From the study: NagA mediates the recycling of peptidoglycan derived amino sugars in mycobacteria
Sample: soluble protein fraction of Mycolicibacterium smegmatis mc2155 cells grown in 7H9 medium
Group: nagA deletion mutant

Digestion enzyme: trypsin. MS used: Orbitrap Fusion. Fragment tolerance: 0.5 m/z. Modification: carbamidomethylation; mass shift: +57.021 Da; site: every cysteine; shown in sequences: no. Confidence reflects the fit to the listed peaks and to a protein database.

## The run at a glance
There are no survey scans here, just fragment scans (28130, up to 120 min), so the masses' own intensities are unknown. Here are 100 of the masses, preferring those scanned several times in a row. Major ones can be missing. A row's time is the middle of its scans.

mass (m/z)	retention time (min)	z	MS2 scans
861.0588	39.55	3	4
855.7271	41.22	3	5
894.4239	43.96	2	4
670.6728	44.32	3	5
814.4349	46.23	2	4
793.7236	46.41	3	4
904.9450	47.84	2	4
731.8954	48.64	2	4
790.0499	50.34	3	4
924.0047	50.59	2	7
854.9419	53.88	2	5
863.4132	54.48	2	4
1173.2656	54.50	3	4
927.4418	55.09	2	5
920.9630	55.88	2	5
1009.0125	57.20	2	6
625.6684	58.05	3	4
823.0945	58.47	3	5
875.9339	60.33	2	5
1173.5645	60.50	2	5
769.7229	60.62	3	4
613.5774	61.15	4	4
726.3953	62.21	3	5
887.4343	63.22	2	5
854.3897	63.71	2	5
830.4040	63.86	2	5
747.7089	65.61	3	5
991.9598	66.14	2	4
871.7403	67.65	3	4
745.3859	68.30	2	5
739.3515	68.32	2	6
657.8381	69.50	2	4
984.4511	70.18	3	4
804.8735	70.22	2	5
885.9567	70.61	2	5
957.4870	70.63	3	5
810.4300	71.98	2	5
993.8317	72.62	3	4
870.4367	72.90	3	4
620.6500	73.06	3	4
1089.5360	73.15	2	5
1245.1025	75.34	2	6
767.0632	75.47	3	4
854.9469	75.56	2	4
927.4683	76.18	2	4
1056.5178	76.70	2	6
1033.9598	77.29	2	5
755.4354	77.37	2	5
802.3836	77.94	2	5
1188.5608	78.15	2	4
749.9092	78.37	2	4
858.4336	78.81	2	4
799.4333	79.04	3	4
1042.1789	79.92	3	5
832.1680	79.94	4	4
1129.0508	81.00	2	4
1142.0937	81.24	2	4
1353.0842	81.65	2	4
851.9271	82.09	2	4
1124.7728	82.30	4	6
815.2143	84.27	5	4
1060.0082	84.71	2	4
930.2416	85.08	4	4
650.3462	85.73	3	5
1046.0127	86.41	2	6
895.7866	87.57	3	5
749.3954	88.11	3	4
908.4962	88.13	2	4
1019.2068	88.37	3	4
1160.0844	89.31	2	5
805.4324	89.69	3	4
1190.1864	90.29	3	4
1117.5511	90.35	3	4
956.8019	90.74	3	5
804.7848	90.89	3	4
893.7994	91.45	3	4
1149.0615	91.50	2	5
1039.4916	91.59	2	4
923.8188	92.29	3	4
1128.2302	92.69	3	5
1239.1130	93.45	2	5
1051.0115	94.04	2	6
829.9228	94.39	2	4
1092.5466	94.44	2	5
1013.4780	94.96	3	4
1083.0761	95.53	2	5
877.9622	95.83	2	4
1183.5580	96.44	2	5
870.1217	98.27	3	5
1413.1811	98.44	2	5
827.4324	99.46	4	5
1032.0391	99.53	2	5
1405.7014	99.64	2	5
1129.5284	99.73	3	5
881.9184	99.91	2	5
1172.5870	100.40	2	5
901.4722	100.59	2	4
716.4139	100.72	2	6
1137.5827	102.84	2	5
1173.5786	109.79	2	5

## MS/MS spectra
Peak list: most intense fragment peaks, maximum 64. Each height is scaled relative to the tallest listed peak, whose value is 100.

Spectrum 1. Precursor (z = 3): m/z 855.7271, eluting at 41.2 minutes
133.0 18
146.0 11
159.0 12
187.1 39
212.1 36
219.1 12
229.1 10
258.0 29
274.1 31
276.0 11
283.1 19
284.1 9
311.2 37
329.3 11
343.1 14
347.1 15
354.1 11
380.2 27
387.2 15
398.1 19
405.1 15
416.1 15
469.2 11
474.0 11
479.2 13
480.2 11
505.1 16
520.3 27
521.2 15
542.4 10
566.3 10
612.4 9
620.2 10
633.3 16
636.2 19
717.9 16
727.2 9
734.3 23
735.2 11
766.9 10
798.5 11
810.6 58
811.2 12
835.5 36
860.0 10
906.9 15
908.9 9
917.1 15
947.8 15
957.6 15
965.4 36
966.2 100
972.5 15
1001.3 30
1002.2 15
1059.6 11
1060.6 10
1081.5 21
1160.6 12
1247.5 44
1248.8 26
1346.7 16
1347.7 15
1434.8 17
Annotation:
219.1: b2
258.0: b3-H2O
276.0: b3
387.2: b4-H2O
405.1: b4
520.3: y6
633.3: y7
636.2: b6
734.3: y8
735.2: y8 iso1
766.9: y16++
810.6: y17++
835.5: y9
860.0: y18++
917.1: y19++
965.4: y20++
972.5: y10
1001.3: y21++
1059.6: y11
1081.5: y22++
1160.6: y12
1247.5: y13
1346.7: y14
1347.7: y14 iso1
Possible sequences: {"MSGECAPNVSVSVSTSHTTISGGGSR": 0.99}
Protein: Keratin, type II cytoskeletal 1 (KRT1, P04264, Homo sapiens) (or a close relative), a common contaminant

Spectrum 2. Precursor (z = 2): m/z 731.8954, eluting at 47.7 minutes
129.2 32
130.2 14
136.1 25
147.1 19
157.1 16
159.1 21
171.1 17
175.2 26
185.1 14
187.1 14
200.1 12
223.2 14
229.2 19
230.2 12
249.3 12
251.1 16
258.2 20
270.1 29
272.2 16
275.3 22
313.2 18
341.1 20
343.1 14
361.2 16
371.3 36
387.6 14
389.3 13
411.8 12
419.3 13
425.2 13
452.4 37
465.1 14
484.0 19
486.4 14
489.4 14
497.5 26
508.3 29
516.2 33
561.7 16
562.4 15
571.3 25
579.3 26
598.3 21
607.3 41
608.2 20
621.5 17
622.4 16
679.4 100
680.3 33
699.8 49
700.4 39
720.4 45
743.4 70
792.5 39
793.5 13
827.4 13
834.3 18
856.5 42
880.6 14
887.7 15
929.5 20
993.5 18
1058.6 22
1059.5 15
Annotation:
129.2: a2
157.1: b2
175.2: y1
270.1: b3
272.2: y2
313.2: a4
341.1: b4
419.3: y3
497.5: y9++
516.2: y4
579.3: a6
607.3: b6
608.2: b6 iso1
720.4: b7
743.4: y7
834.3: b9
856.5: y8
929.5: b10-H2O
993.5: y9
Possible sequences: {"VGLAEHLGGIPM(ox)PR": 0.99}
Protein: Broad-specificity linear acyl-CoA dehydrogenase FadE5 (fadE5, Q3L887)

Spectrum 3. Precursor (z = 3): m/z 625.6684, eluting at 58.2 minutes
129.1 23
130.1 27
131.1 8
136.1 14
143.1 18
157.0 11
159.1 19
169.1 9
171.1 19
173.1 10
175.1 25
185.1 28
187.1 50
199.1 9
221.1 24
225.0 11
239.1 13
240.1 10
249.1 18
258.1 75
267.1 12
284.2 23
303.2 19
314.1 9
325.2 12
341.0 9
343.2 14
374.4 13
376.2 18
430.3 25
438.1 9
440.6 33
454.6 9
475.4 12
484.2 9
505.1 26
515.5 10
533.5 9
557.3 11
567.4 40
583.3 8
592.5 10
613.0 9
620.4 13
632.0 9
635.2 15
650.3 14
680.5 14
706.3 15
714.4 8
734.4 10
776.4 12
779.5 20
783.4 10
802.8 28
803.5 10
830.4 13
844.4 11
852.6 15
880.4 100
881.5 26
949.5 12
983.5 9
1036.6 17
Annotation:
175.1: y1
187.1: y3++
239.1: a2
249.1: b2-H2O
258.1: y2-H2O
267.1: b2
284.2: y5++
430.3: y4
475.4: y9++
567.4: y5
632.0: y12++
680.5: y6
714.4: b14-H2O++
779.5: y7
949.5: y9
983.5: b10
1036.6: y10
Possible sequences: {"EHAM(ox)GAILSGIVLHGPTR": 0.99}
Protein: Transketolase (tkt, A0QWY0)

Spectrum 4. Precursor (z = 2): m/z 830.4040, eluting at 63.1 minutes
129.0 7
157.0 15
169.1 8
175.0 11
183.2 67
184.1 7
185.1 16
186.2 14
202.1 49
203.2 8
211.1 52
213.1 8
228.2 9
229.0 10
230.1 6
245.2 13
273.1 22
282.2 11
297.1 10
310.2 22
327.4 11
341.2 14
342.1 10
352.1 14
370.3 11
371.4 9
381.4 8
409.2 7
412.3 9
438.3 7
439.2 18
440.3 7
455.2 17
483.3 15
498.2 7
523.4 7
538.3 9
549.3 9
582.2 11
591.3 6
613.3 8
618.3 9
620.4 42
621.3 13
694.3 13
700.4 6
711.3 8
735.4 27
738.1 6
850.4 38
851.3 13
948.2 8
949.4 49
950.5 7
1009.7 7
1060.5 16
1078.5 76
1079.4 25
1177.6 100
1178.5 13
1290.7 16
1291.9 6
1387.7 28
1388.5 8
Annotation:
175.0: y1
185.1: b3-NH3
202.1: b3
245.2: a4
273.1: b4
352.1: b5-H2O
370.3: b5
455.2: a6
483.3: b6
549.3: y5
620.4: y6
621.3: y6 iso1
694.3: y13++ or b8-NH3
711.3: b8
735.4: y7
850.4: y8
851.3: y8 iso1
949.4: y9
950.5: y9 iso1
1060.5: y10-H2O
1078.5: y10
1079.4: y10 iso1
1177.6: y11
1178.5: y11 iso1
1290.7: y12
1387.7: y13
Possible sequences: {"SGGAPIVEVDDAATAMR": 0.99}
Protein: Fatty acid synthase (MSMEI_4637, I7GCU8)

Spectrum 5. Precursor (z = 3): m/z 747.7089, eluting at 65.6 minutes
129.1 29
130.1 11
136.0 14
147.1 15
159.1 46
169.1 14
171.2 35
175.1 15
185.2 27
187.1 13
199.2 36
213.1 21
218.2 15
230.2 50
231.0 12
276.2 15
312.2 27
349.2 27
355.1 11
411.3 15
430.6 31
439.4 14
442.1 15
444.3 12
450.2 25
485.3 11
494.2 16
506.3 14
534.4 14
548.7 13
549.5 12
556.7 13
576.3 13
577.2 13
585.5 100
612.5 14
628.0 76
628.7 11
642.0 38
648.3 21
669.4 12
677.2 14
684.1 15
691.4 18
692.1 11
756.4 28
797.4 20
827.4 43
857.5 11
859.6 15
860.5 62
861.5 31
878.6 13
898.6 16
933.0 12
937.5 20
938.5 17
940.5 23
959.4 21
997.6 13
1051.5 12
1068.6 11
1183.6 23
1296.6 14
Annotation:
147.1: y1
159.1: b2
175.1: y3++
218.2: y2
230.2: b3
349.2: y3
430.6: b8++ or y8++
450.2: y4
506.3: b5-H2O
556.7: b10++
576.3: b11-H2O++
585.5: b11++
642.0: b12++
648.3: y6
691.4: y13++ or b13++
797.4: b15++
859.6: y16++
860.5: y8
861.5: y8 iso1
933.0: y17++
959.4: y9
997.6: b9 or y18-H2O++
Possible sequences: {"TGAFFAHQHDGIVPDVVTMAK": 0.99}
Protein: Acetylornithine aminotransferase (argD, A0QYS9)

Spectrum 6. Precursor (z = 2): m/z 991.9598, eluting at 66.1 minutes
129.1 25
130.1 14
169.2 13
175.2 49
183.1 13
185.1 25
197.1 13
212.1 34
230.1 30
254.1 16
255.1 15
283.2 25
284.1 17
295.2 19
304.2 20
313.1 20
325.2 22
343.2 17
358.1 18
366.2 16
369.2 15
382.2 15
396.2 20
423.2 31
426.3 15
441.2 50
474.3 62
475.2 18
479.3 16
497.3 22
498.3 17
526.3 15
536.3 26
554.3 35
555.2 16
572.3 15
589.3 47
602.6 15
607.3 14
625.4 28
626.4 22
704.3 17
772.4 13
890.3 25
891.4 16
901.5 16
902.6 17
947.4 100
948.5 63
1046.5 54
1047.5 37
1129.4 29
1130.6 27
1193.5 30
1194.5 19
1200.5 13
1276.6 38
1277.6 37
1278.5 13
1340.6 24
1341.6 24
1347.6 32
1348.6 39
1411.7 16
Annotation:
129.1: b2
175.2: y1
212.1: b3-H2O
230.1: b3
283.2: b4-H2O
304.2: y2
358.1: b5
441.2: b6-H2O
474.3: y4
475.2: y4 iso1
554.3: b7-H2O
555.2: b7-H2O iso1
572.3: b7
589.3: y5
625.4: b8-H2O
704.3: y6
772.4: b9-H2O
890.3: y8
891.4: y8 iso1
947.4: y9
948.5: y9 iso1
1046.5: y10
1047.5: y10 iso1
1193.5: y11
1194.5: y11 iso1
1340.6: y12
1341.6: y12 iso1
1411.7: y13
Possible sequences: {"GATAGTLAFM(ox)VGGEDDAVER": 0.99}
Protein: 3-hydroxyisobutyrate dehydrogenase (mmsB, A0QSJ0)

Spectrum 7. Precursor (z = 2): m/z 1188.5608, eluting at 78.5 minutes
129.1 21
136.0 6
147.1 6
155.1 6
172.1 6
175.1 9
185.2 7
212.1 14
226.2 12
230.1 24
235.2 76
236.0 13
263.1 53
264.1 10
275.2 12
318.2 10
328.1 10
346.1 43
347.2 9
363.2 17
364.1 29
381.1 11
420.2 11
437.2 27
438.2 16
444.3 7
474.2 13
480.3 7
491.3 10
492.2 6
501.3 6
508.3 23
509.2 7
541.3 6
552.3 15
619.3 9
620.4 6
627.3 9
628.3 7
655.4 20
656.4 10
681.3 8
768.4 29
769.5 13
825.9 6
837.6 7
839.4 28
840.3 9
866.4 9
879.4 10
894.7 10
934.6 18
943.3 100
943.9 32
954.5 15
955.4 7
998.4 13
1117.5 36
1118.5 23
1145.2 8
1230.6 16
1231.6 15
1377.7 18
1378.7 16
Annotation:
129.1: y1-H2O
136.0: imm. Y
147.1: y1
235.2: a2
263.1: b2
275.2: y2
346.1: b3-H2O
364.1: b3
420.2: y3-H2O
474.2: b4-H2O
492.2: b4
552.3: y4
681.3: y5
768.4: y6
769.5: y6 iso1
837.6: y14++
839.4: y7
840.3: y7 iso1
894.7: y16++
943.3: y17++
954.5: y8
955.4: y8 iso1
1117.5: y9
1118.5: y9 iso1
1230.6: y10
1231.6: y10 iso1
1377.7: y11
1378.7: y11 iso1
Possible sequences: {"DFTQPGGPQAFIYDASENYKK": 0.99}
Protein: Aconitate hydratase A (acnA, A0QX20)

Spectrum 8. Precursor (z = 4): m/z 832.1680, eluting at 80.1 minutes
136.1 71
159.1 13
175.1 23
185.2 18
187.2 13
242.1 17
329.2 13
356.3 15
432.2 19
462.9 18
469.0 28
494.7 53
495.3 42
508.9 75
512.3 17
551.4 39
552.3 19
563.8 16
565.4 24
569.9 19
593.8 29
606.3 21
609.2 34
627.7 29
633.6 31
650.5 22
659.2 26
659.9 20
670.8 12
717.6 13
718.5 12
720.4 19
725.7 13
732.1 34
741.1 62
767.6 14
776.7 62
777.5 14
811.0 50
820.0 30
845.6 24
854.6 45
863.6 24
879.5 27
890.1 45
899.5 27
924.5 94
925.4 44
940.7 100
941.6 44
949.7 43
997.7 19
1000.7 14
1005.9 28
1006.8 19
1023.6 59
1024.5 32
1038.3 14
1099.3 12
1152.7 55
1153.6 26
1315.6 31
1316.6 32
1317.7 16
Annotation:
136.1: imm. Y
175.1: y1
356.3: b3
462.9: y7++
508.9: b11++
565.4: b12++
606.3: y4
609.2: b13++ or b6
633.6: b20+++
720.4: y5
725.7: b22+++
732.1: b15-H2O++
741.1: b15++
767.6: b16-H2O++
776.7: b16++
820.0: b17++
854.6: y23+++ or b18-H2O++
863.6: b18++
879.5: b10
890.1: b19-H2O++
924.5: y7
925.4: y7 iso1
940.7: b20-H2O++
949.7: b20++
1005.9: b21++
1023.6: y8
1024.5: y8 iso1
1099.3: y19++
1315.6: y10
1316.6: y10 iso1
Possible sequences: {"AQRPGVGVGGHISTYASSATLYEVGFNHFFR": 0.99}
Protein: Pyruvate dehydrogenase E1 component (aceE, A0R0B0)

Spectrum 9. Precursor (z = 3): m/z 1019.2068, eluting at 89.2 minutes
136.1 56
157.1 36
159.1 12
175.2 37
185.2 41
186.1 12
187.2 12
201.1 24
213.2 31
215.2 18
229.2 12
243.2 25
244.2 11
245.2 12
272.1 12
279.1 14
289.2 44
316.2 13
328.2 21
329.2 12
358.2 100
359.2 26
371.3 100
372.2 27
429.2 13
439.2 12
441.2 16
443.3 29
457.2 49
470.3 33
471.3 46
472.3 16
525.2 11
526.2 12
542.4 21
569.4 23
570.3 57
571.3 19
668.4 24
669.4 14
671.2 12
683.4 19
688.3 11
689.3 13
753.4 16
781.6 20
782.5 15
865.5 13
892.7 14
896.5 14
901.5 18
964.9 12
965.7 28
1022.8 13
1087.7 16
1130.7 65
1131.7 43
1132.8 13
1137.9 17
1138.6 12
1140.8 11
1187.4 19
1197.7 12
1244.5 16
Annotation:
157.1: y1-H2O
175.2: y1
215.2: a2
243.2: b2
358.2: b3
359.2: b3 iso1
371.3: y3
372.2: y3 iso1
443.3: a4
470.3: y4
471.3: b4
472.3: b4 iso1
542.4: a5
569.4: y5
570.3: b5
571.3: b5 iso1
668.4: y6
683.4: b6
781.6: y7
865.5: b8-H2O
896.5: y8
1022.8: y19++
1130.7: y10
1131.7: y10 iso1
1137.9: y21++ or b21++
1187.4: y22++
1244.5: b23++
Possible sequences: {"IEDIVIVTEDGAQSVNNQPHDLVVVPVR": 0.99}
Protein: Dipeptidase pepE (pepE, I7GCC9)

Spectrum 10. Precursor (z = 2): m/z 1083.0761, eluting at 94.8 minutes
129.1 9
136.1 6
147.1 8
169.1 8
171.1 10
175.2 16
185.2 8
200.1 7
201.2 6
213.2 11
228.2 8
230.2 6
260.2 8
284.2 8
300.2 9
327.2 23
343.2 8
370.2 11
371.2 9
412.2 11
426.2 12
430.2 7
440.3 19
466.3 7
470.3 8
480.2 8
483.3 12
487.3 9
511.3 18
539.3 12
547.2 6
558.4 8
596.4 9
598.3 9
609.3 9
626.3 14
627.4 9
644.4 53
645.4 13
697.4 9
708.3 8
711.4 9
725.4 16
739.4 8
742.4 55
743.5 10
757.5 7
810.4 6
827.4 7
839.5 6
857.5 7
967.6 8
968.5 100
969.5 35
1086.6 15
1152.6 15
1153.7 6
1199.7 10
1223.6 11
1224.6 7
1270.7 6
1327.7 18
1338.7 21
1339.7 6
Annotation:
129.1: y1-H2O
147.1: y1
169.1: a2
260.2: y2
284.2: a3
426.2: b4
470.3: y4-NH3
487.3: y4
511.3: a5
539.3: b5
558.4: y5
596.4: b6
645.4: y6
697.4: a7
708.3: b7-NH3
725.4: b7
742.4: y7
743.5: y7 iso1
810.4: a8
839.5: y8-H2O
857.5: y8
967.6: y9-H2O
968.5: y9-NH3
969.5: y9-NH3 iso1
1086.6: y10
1152.6: a12
1199.7: y11
1270.7: y12
1327.7: y13
Possible sequences: {"VPDNLGELGALTQDPSANIIK": 0.99}
Protein: Isocitrate dehydrogenase [NADP] (MSMEG_1654, A0QSZ3)

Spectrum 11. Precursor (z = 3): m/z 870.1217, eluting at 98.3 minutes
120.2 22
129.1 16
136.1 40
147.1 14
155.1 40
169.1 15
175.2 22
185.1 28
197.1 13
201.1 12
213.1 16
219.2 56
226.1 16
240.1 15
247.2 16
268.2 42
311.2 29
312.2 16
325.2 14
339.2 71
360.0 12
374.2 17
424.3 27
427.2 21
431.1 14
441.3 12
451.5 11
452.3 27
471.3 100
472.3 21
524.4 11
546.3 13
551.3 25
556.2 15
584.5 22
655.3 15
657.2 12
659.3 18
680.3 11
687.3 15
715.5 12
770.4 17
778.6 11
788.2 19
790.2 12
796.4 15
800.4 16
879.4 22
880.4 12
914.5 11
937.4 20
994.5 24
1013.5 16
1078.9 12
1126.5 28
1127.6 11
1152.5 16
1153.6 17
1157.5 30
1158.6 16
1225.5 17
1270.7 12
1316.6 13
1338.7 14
Annotation:
129.1: y1-H2O
136.1: imm. Y
147.1: y1
155.1: b2
240.1: a3
268.2: b3
311.2: a4
339.2: b4
374.2: y4
424.3: a5 or y12+++
452.3: b5
471.3: y5
472.3: y5 iso1
551.3: b6
584.5: y6
680.3: b7
879.4: y9
880.4: y9 iso1
994.5: y10
1013.5: b19++
1078.9: y20++
1126.5: b11
1127.6: b11 iso1
1157.5: y11
1158.6: y11 iso1
1225.5: b12
1270.7: y12
1338.7: b13
Possible sequences: {"PGLAIVESDEDVLLYDTGHIPGAVK": 0.99}
Protein: Sulfurtransferase (MSMEG_1809, A0QTE3)

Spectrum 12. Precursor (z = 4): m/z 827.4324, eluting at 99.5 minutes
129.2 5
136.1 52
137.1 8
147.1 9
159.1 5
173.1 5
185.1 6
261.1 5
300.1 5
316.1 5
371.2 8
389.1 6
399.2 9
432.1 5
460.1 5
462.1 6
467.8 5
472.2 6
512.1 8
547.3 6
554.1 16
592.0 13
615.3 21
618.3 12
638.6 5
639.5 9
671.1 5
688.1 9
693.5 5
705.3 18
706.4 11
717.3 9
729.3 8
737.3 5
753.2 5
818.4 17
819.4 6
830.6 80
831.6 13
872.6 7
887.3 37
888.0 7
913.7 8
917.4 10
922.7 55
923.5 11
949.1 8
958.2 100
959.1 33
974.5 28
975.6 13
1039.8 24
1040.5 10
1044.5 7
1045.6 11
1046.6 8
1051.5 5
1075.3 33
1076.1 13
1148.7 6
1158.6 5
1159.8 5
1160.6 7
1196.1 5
Annotation:
136.1: imm. Y
147.1: y1
159.1: y3++
300.1: y3-NH3
432.1: y4
512.1: b10++
547.3: y5
554.1: b17+++
592.0: b18+++
615.3: y13++ or b19+++
618.3: y6
705.3: y7
706.4: y7 iso1
717.3: b22+++
737.3: b15++
818.4: y8
819.4: y8 iso1
830.6: b17++
887.3: b18++
917.4: y9
922.7: b19++
949.1: b20-H2O++
958.2: b20++
974.5: y10
975.6: y10 iso1
1039.8: b21++
1045.6: y11
1046.6: y11 iso1
1075.3: b22++
1158.6: y12
1196.1: b25++
Possible sequences: {"RGHSAAETIVAGHSVGEIAAYAIAGVISADDAVK": 0.99}
Protein: Malonyl CoA-acyl carrier protein transacylase (fabD, A0R0B2)

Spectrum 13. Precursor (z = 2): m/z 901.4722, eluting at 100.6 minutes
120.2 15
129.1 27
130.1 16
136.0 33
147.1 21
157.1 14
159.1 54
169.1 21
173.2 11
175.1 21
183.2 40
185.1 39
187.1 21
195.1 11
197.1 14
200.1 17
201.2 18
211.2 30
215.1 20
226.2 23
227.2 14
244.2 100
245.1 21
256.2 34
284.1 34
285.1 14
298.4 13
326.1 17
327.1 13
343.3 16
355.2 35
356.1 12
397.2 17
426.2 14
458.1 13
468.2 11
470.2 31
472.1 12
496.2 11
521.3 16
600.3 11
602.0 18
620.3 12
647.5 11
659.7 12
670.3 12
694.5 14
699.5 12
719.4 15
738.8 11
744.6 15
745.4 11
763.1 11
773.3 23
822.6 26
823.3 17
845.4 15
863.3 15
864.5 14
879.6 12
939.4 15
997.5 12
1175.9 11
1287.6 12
Annotation:
129.1: y1-H2O
136.0: imm. Y
147.1: y1
159.1: imm. W
183.2: a2
211.2: b2
226.2: y2-H2O
244.2: y2
326.1: y3-NH3
343.3: y3
397.2: b3
458.1: y4
468.2: b4
845.4: y7-H2O or y15++
863.3: y7
939.4: b9
Possible sequences: {"LPWADGTVVYELDVPK": 0.99}
Protein: Putative S-adenosyl-L-methionine-dependent methyltransferase MSMEG_0614/MSMEI_0598 (MSMEG_0614, A0QQ37)

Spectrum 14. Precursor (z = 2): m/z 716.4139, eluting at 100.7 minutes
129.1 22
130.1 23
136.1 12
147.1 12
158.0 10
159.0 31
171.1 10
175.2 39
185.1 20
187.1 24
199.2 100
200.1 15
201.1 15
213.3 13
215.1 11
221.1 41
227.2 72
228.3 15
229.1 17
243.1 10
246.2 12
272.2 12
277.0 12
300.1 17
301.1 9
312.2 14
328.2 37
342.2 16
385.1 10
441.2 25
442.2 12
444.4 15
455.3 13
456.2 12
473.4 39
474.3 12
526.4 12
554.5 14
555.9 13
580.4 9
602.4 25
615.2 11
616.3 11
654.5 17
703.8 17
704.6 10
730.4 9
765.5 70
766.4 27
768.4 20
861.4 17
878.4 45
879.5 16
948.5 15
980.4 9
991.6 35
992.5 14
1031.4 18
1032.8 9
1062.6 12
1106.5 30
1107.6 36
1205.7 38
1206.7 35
Annotation:
136.1: imm. Y
158.0: y1-NH3
175.2: y1
199.2: a2
227.2: b2
229.1: y2-NH3
246.2: y2
342.2: y3-NH3
441.2: b4
455.3: y5-H2O
473.4: y5
474.3: y5 iso1
526.4: a5
554.5: b5
602.4: y6
765.5: y7
766.4: y7 iso1
878.4: y8
879.5: y8 iso1
991.6: y9
992.5: y9 iso1
1106.5: y10
1205.7: y11
1206.7: y11 iso1
Possible sequences: {"LIVDLIYEGGIAR": 0.99}
Protein: Ketol-acid reductoisomerase (NADP(+)) (ilvC, A0QUX8)

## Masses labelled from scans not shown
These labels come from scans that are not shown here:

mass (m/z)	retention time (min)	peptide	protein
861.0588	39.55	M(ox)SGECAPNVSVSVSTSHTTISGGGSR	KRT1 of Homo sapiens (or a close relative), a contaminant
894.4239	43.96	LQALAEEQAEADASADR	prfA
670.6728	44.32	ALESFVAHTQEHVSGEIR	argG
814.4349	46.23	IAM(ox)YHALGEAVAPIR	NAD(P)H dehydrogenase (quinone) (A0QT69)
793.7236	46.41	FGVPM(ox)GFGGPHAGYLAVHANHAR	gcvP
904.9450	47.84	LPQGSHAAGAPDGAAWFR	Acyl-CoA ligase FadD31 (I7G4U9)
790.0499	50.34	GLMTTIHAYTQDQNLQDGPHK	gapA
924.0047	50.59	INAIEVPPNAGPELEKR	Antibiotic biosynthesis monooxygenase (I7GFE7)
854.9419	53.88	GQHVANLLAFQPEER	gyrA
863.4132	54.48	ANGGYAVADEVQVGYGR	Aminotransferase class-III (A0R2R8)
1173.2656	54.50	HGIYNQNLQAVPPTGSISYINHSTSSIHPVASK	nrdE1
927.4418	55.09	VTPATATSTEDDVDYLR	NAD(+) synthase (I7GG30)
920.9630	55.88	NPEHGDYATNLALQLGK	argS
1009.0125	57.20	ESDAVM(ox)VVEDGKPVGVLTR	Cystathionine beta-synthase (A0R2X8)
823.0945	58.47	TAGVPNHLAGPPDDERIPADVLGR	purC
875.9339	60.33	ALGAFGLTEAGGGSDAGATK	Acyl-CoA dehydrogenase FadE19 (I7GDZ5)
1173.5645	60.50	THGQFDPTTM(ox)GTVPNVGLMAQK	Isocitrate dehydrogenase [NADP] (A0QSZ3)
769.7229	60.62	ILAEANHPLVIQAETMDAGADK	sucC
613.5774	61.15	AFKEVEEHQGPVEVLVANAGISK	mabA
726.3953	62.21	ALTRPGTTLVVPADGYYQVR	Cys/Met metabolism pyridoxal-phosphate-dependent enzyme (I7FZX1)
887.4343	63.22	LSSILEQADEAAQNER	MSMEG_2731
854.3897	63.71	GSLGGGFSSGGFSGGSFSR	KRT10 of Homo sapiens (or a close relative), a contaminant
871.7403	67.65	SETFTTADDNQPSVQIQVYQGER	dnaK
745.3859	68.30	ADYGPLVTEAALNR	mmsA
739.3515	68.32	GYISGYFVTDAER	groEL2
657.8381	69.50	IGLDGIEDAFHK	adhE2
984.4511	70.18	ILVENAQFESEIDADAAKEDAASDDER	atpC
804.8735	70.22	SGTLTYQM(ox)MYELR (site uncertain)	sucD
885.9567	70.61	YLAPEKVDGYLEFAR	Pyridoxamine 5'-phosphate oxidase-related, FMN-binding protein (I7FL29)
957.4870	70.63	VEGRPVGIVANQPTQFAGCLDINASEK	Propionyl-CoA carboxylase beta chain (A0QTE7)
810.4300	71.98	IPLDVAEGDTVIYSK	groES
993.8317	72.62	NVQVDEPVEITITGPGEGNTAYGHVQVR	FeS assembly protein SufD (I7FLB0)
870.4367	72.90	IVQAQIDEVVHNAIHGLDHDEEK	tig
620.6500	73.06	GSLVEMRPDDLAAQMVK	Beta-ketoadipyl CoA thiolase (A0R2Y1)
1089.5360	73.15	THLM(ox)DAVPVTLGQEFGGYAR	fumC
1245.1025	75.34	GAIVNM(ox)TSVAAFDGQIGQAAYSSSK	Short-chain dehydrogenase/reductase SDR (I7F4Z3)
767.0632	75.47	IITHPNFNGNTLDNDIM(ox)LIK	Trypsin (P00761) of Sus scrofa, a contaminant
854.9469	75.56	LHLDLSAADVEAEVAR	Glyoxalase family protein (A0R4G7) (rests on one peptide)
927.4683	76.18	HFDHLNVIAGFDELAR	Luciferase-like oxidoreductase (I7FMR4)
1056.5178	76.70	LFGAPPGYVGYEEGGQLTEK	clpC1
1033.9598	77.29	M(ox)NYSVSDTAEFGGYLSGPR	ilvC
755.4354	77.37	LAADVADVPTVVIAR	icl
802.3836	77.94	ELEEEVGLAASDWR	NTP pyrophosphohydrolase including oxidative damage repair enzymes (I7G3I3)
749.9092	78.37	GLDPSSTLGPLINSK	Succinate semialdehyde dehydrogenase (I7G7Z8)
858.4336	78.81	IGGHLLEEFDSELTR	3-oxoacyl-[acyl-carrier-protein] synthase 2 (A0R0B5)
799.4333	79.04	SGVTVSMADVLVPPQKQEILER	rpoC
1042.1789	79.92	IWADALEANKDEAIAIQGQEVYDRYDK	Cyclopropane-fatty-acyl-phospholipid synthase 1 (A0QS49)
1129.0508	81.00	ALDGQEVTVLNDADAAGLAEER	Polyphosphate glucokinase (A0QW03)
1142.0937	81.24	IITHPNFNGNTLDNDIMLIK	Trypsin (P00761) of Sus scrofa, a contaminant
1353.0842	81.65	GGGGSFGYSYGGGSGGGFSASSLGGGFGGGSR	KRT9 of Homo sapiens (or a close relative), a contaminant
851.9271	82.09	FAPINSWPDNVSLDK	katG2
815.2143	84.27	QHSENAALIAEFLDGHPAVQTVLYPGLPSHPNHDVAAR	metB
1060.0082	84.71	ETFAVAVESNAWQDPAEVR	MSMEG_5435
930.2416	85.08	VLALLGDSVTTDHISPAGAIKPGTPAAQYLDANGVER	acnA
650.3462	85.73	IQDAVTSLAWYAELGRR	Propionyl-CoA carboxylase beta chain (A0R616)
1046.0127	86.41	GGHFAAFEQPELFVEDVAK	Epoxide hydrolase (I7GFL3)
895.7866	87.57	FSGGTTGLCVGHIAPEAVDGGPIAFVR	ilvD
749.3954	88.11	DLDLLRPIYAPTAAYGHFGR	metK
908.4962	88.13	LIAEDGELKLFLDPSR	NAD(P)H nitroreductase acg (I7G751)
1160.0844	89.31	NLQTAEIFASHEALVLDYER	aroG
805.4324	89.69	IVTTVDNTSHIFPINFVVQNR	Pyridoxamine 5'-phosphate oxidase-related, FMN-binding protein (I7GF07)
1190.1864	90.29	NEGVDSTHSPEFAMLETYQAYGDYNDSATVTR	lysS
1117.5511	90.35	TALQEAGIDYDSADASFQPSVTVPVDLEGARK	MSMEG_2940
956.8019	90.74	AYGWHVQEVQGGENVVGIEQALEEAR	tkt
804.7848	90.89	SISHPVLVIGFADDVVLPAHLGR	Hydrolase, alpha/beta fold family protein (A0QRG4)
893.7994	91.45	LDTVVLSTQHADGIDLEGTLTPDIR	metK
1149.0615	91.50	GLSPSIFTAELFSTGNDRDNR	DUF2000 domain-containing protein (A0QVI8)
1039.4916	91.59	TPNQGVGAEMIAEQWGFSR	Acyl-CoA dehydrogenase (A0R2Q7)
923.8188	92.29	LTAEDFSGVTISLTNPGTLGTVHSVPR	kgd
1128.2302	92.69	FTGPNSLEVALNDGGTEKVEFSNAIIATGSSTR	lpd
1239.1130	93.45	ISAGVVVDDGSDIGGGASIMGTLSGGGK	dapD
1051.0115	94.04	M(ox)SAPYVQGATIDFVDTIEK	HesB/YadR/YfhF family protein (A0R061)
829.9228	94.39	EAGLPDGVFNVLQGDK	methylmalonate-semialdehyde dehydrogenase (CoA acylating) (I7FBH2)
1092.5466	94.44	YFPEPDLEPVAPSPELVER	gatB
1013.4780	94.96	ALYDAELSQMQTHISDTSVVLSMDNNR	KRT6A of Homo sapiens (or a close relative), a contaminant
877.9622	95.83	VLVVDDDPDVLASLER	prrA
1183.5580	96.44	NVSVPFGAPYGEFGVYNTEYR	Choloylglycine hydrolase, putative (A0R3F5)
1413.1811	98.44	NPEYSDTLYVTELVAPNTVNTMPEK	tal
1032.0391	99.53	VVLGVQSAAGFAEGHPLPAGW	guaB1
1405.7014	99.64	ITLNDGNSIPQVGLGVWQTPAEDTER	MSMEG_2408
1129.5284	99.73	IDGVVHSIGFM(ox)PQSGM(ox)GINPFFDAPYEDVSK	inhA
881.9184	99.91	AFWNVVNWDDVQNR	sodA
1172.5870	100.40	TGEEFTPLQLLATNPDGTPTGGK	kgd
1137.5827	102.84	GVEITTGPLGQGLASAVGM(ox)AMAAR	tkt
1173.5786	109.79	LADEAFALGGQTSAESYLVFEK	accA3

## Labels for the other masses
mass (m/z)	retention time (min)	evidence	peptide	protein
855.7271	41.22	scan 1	MSGECAPNVSVSVSTSHTTISGGGSR	KRT1 of Homo sapiens (or a close relative), a contaminant
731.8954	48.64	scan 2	VGLAEHLGGIPM(ox)PR	fadE5
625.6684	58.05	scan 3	EHAM(ox)GAILSGIVLHGPTR	tkt
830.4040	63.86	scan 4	SGGAPIVEVDDAATAMR	Fatty acid synthase (I7GCU8)
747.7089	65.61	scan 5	TGAFFAHQHDGIVPDVVTMAK	argD
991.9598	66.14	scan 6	GATAGTLAFM(ox)VGGEDDAVER	mmsB
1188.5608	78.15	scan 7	DFTQPGGPQAFIYDASENYKK	acnA
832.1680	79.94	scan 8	AQRPGVGVGGHISTYASSATLYEVGFNHFFR	aceE
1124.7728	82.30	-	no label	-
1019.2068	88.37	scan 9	IEDIVIVTEDGAQSVNNQPHDLVVVPVR	pepE
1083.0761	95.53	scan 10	VPDNLGELGALTQDPSANIIK	Isocitrate dehydrogenase [NADP] (A0QSZ3)
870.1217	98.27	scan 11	PGLAIVESDEDVLLYDTGHIPGAVK	Sulfurtransferase (A0QTE3)
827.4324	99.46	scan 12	RGHSAAETIVAGHSVGEIAAYAIAGVISADDAVK	fabD
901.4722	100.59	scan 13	LPWADGTVVYELDVPK	MSMEG_0614
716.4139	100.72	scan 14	LIVDLIYEGGIAR	ilvC

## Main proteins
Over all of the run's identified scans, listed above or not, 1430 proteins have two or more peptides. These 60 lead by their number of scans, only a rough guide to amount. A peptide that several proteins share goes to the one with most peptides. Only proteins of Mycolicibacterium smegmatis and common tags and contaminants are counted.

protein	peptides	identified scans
Elongation factor Tu (tuf, A0QS98)	34	317
Fatty acid synthase (MSMEI_4637, I7GCU8)	151	303
Keratin, type II cytoskeletal 1 (KRT1, P04264, Homo sapiens), a common contaminant	52	209
Aconitate hydratase A (acnA, A0QX20)	57	197
Isocitrate dehydrogenase [NADP] (MSMEG_1654, A0QSZ3)	47	184
Keratin, type I cytoskeletal 9 (KRT9, P35527, Homo sapiens), a common contaminant	38	174
Polyribonucleotide nucleotidyltransferase (pnp, A0QVQ5)	56	172
Biotin-dependent acyl-coenzyme A carboxylase alpha3 subunit (accA3, I7G6G9)	39	164
Transketolase (tkt, A0QWY0)	43	161
Pyruvate dehydrogenase E1 component (aceE, A0R0B0)	47	156
Chaperone protein DnaK (dnaK, A0QQC8)	50	134
Chaperonin GroEL 2 (groEL2, A0QQU5)	43	128
Elongation factor Ts (tsf, A0QVB9)	34	127
Adenosylhomocysteinase (ahcY, A4ZHR8)	38	125
Small ribosomal subunit protein bS1 (rpsA, A0QYY6)	42	122
DNA-directed RNA polymerase subunit beta' (rpoC, A0QS66)	66	121
Ketol-acid reductoisomerase (NADP(+)) (ilvC, A0QUX8)	30	120
Pyruvate kinase (pyk, I7GAS3)	36	119
Broad-specificity linear acyl-CoA dehydrogenase FadE5 (fadE5, Q3L887)	43	112
3-hydroxyacyl-CoA dehydrogenase (MSMEG_5720, A0R465)	46	107
DNA-directed RNA polymerase subunit beta (rpoB, P60281)	59	101
Propionyl-CoA carboxylase beta chain (MSMEG_1813, A0QTE7)	30	101
3-oxoacyl-(Acyl-carrier-protein) synthase 1 KasA (kasA, I7FPP0)	28	101
Multifunctional 2-oxoglutarate metabolism enzyme (kgd, A0R2B1)	56	99
Keratin, type I cytoskeletal 14 (KRT14, P02533, Homo sapiens), a common contaminant	41	99
Succinate--CoA ligase [ADP-forming] subunit beta (sucC, A0R3M4)	26	98
S-adenosylmethionine synthase (metK, A0QWT3)	29	97
Aminopeptidase N (MSMEI_4573, I7FI17)	47	96
L-glutamate gamma-semialdehyde dehydrogenase (rocA, I7GET1)	28	96
Malate synthase G (glcB, I7FMS9)	39	95
Non-ribosomal peptide synthetase (mps1, Q3L892)	62	94
PgPepO oligopeptidase Metallo peptidase MEROPS family M13 (MSMEI_0227, I7FCS2)	49	93
Dihydroxy-acid dehydratase (ilvD, I7FCR6)	35	90
Keratin, type II cytoskeletal 6A (KRT6A, P02538, Homo sapiens), a common contaminant	43	89
Probable acetyl-CoA acetyltransferase (MSMEG_4920, A0R1Y7)	25	89
Keratin, type I cytoskeletal 10 (KRT10, P13645, Homo sapiens), a common contaminant	33	87
L-lysine-epsilon aminotransferase (lat, I7FH82)	30	87
ATP-dependent Clp protease ATP-binding subunit ClpC1 (clpC1, A0R574)	46	86
Propionyl-CoA carboxylase beta chain (MSMEG_6391, A0R616)	32	84
Citrate synthase (gltA, A0R417)	29	84
Beta-ketoadipyl CoA thiolase (MSMEG_5273, A0R2Y1)	28	82
Ferredoxin-dependent glutamate synthase 1 (MSMEG_6459, A0R684)	44	81
Co-chaperonin GroES (groES, A0QSS3)	13	81
Leucine--tRNA ligase (leuS, A0R7H5)	42	80
Ribonucleoside-diphosphate reductase subunit alpha 1 (nrdE1, P0CG99)	37	80
Long-chain-fatty-acid--AMP ligase FadD32 (fadD32, A0R618)	33	80
Linear gramicidin synthetase subunit D (mps2, Q3L891)	54	79
Phosphoenolpyruvate carboxykinase [GTP] (pckG, A0QP32)	32	79
Fumarate hydratase class II (fumC, A0R2U8)	25	79
Isocitrate lyase (icl, I7G4E1)	28	78
Valine--tRNA ligase (valS, I7G5N8)	32	77
Chaperonin GroEL 1 (groEL1, A0QSS4)	30	76
Succinate--CoA ligase [ADP-forming] subunit alpha (sucD, A0R3M3)	19	76
Inositol-3-phosphate synthase (ino1, A0R7G6)	25	75
Methionine synthase (metH, A0QZX6)	48	74
Inosine-5'-monophosphate dehydrogenase (guaB, I7G4D6)	30	72
DNA-directed RNA polymerase subunit alpha (rpoA, A0QSL8)	30	71
Propionyl-CoA carboxylase beta chain (MSMEG_4329, A0R0B6)	29	71
Arginine--tRNA ligase (argS, Q9X5M0)	30	70
Fructose-bisphosphate aldolase class 1 (MSMEG_3507, A0QY23)	22	70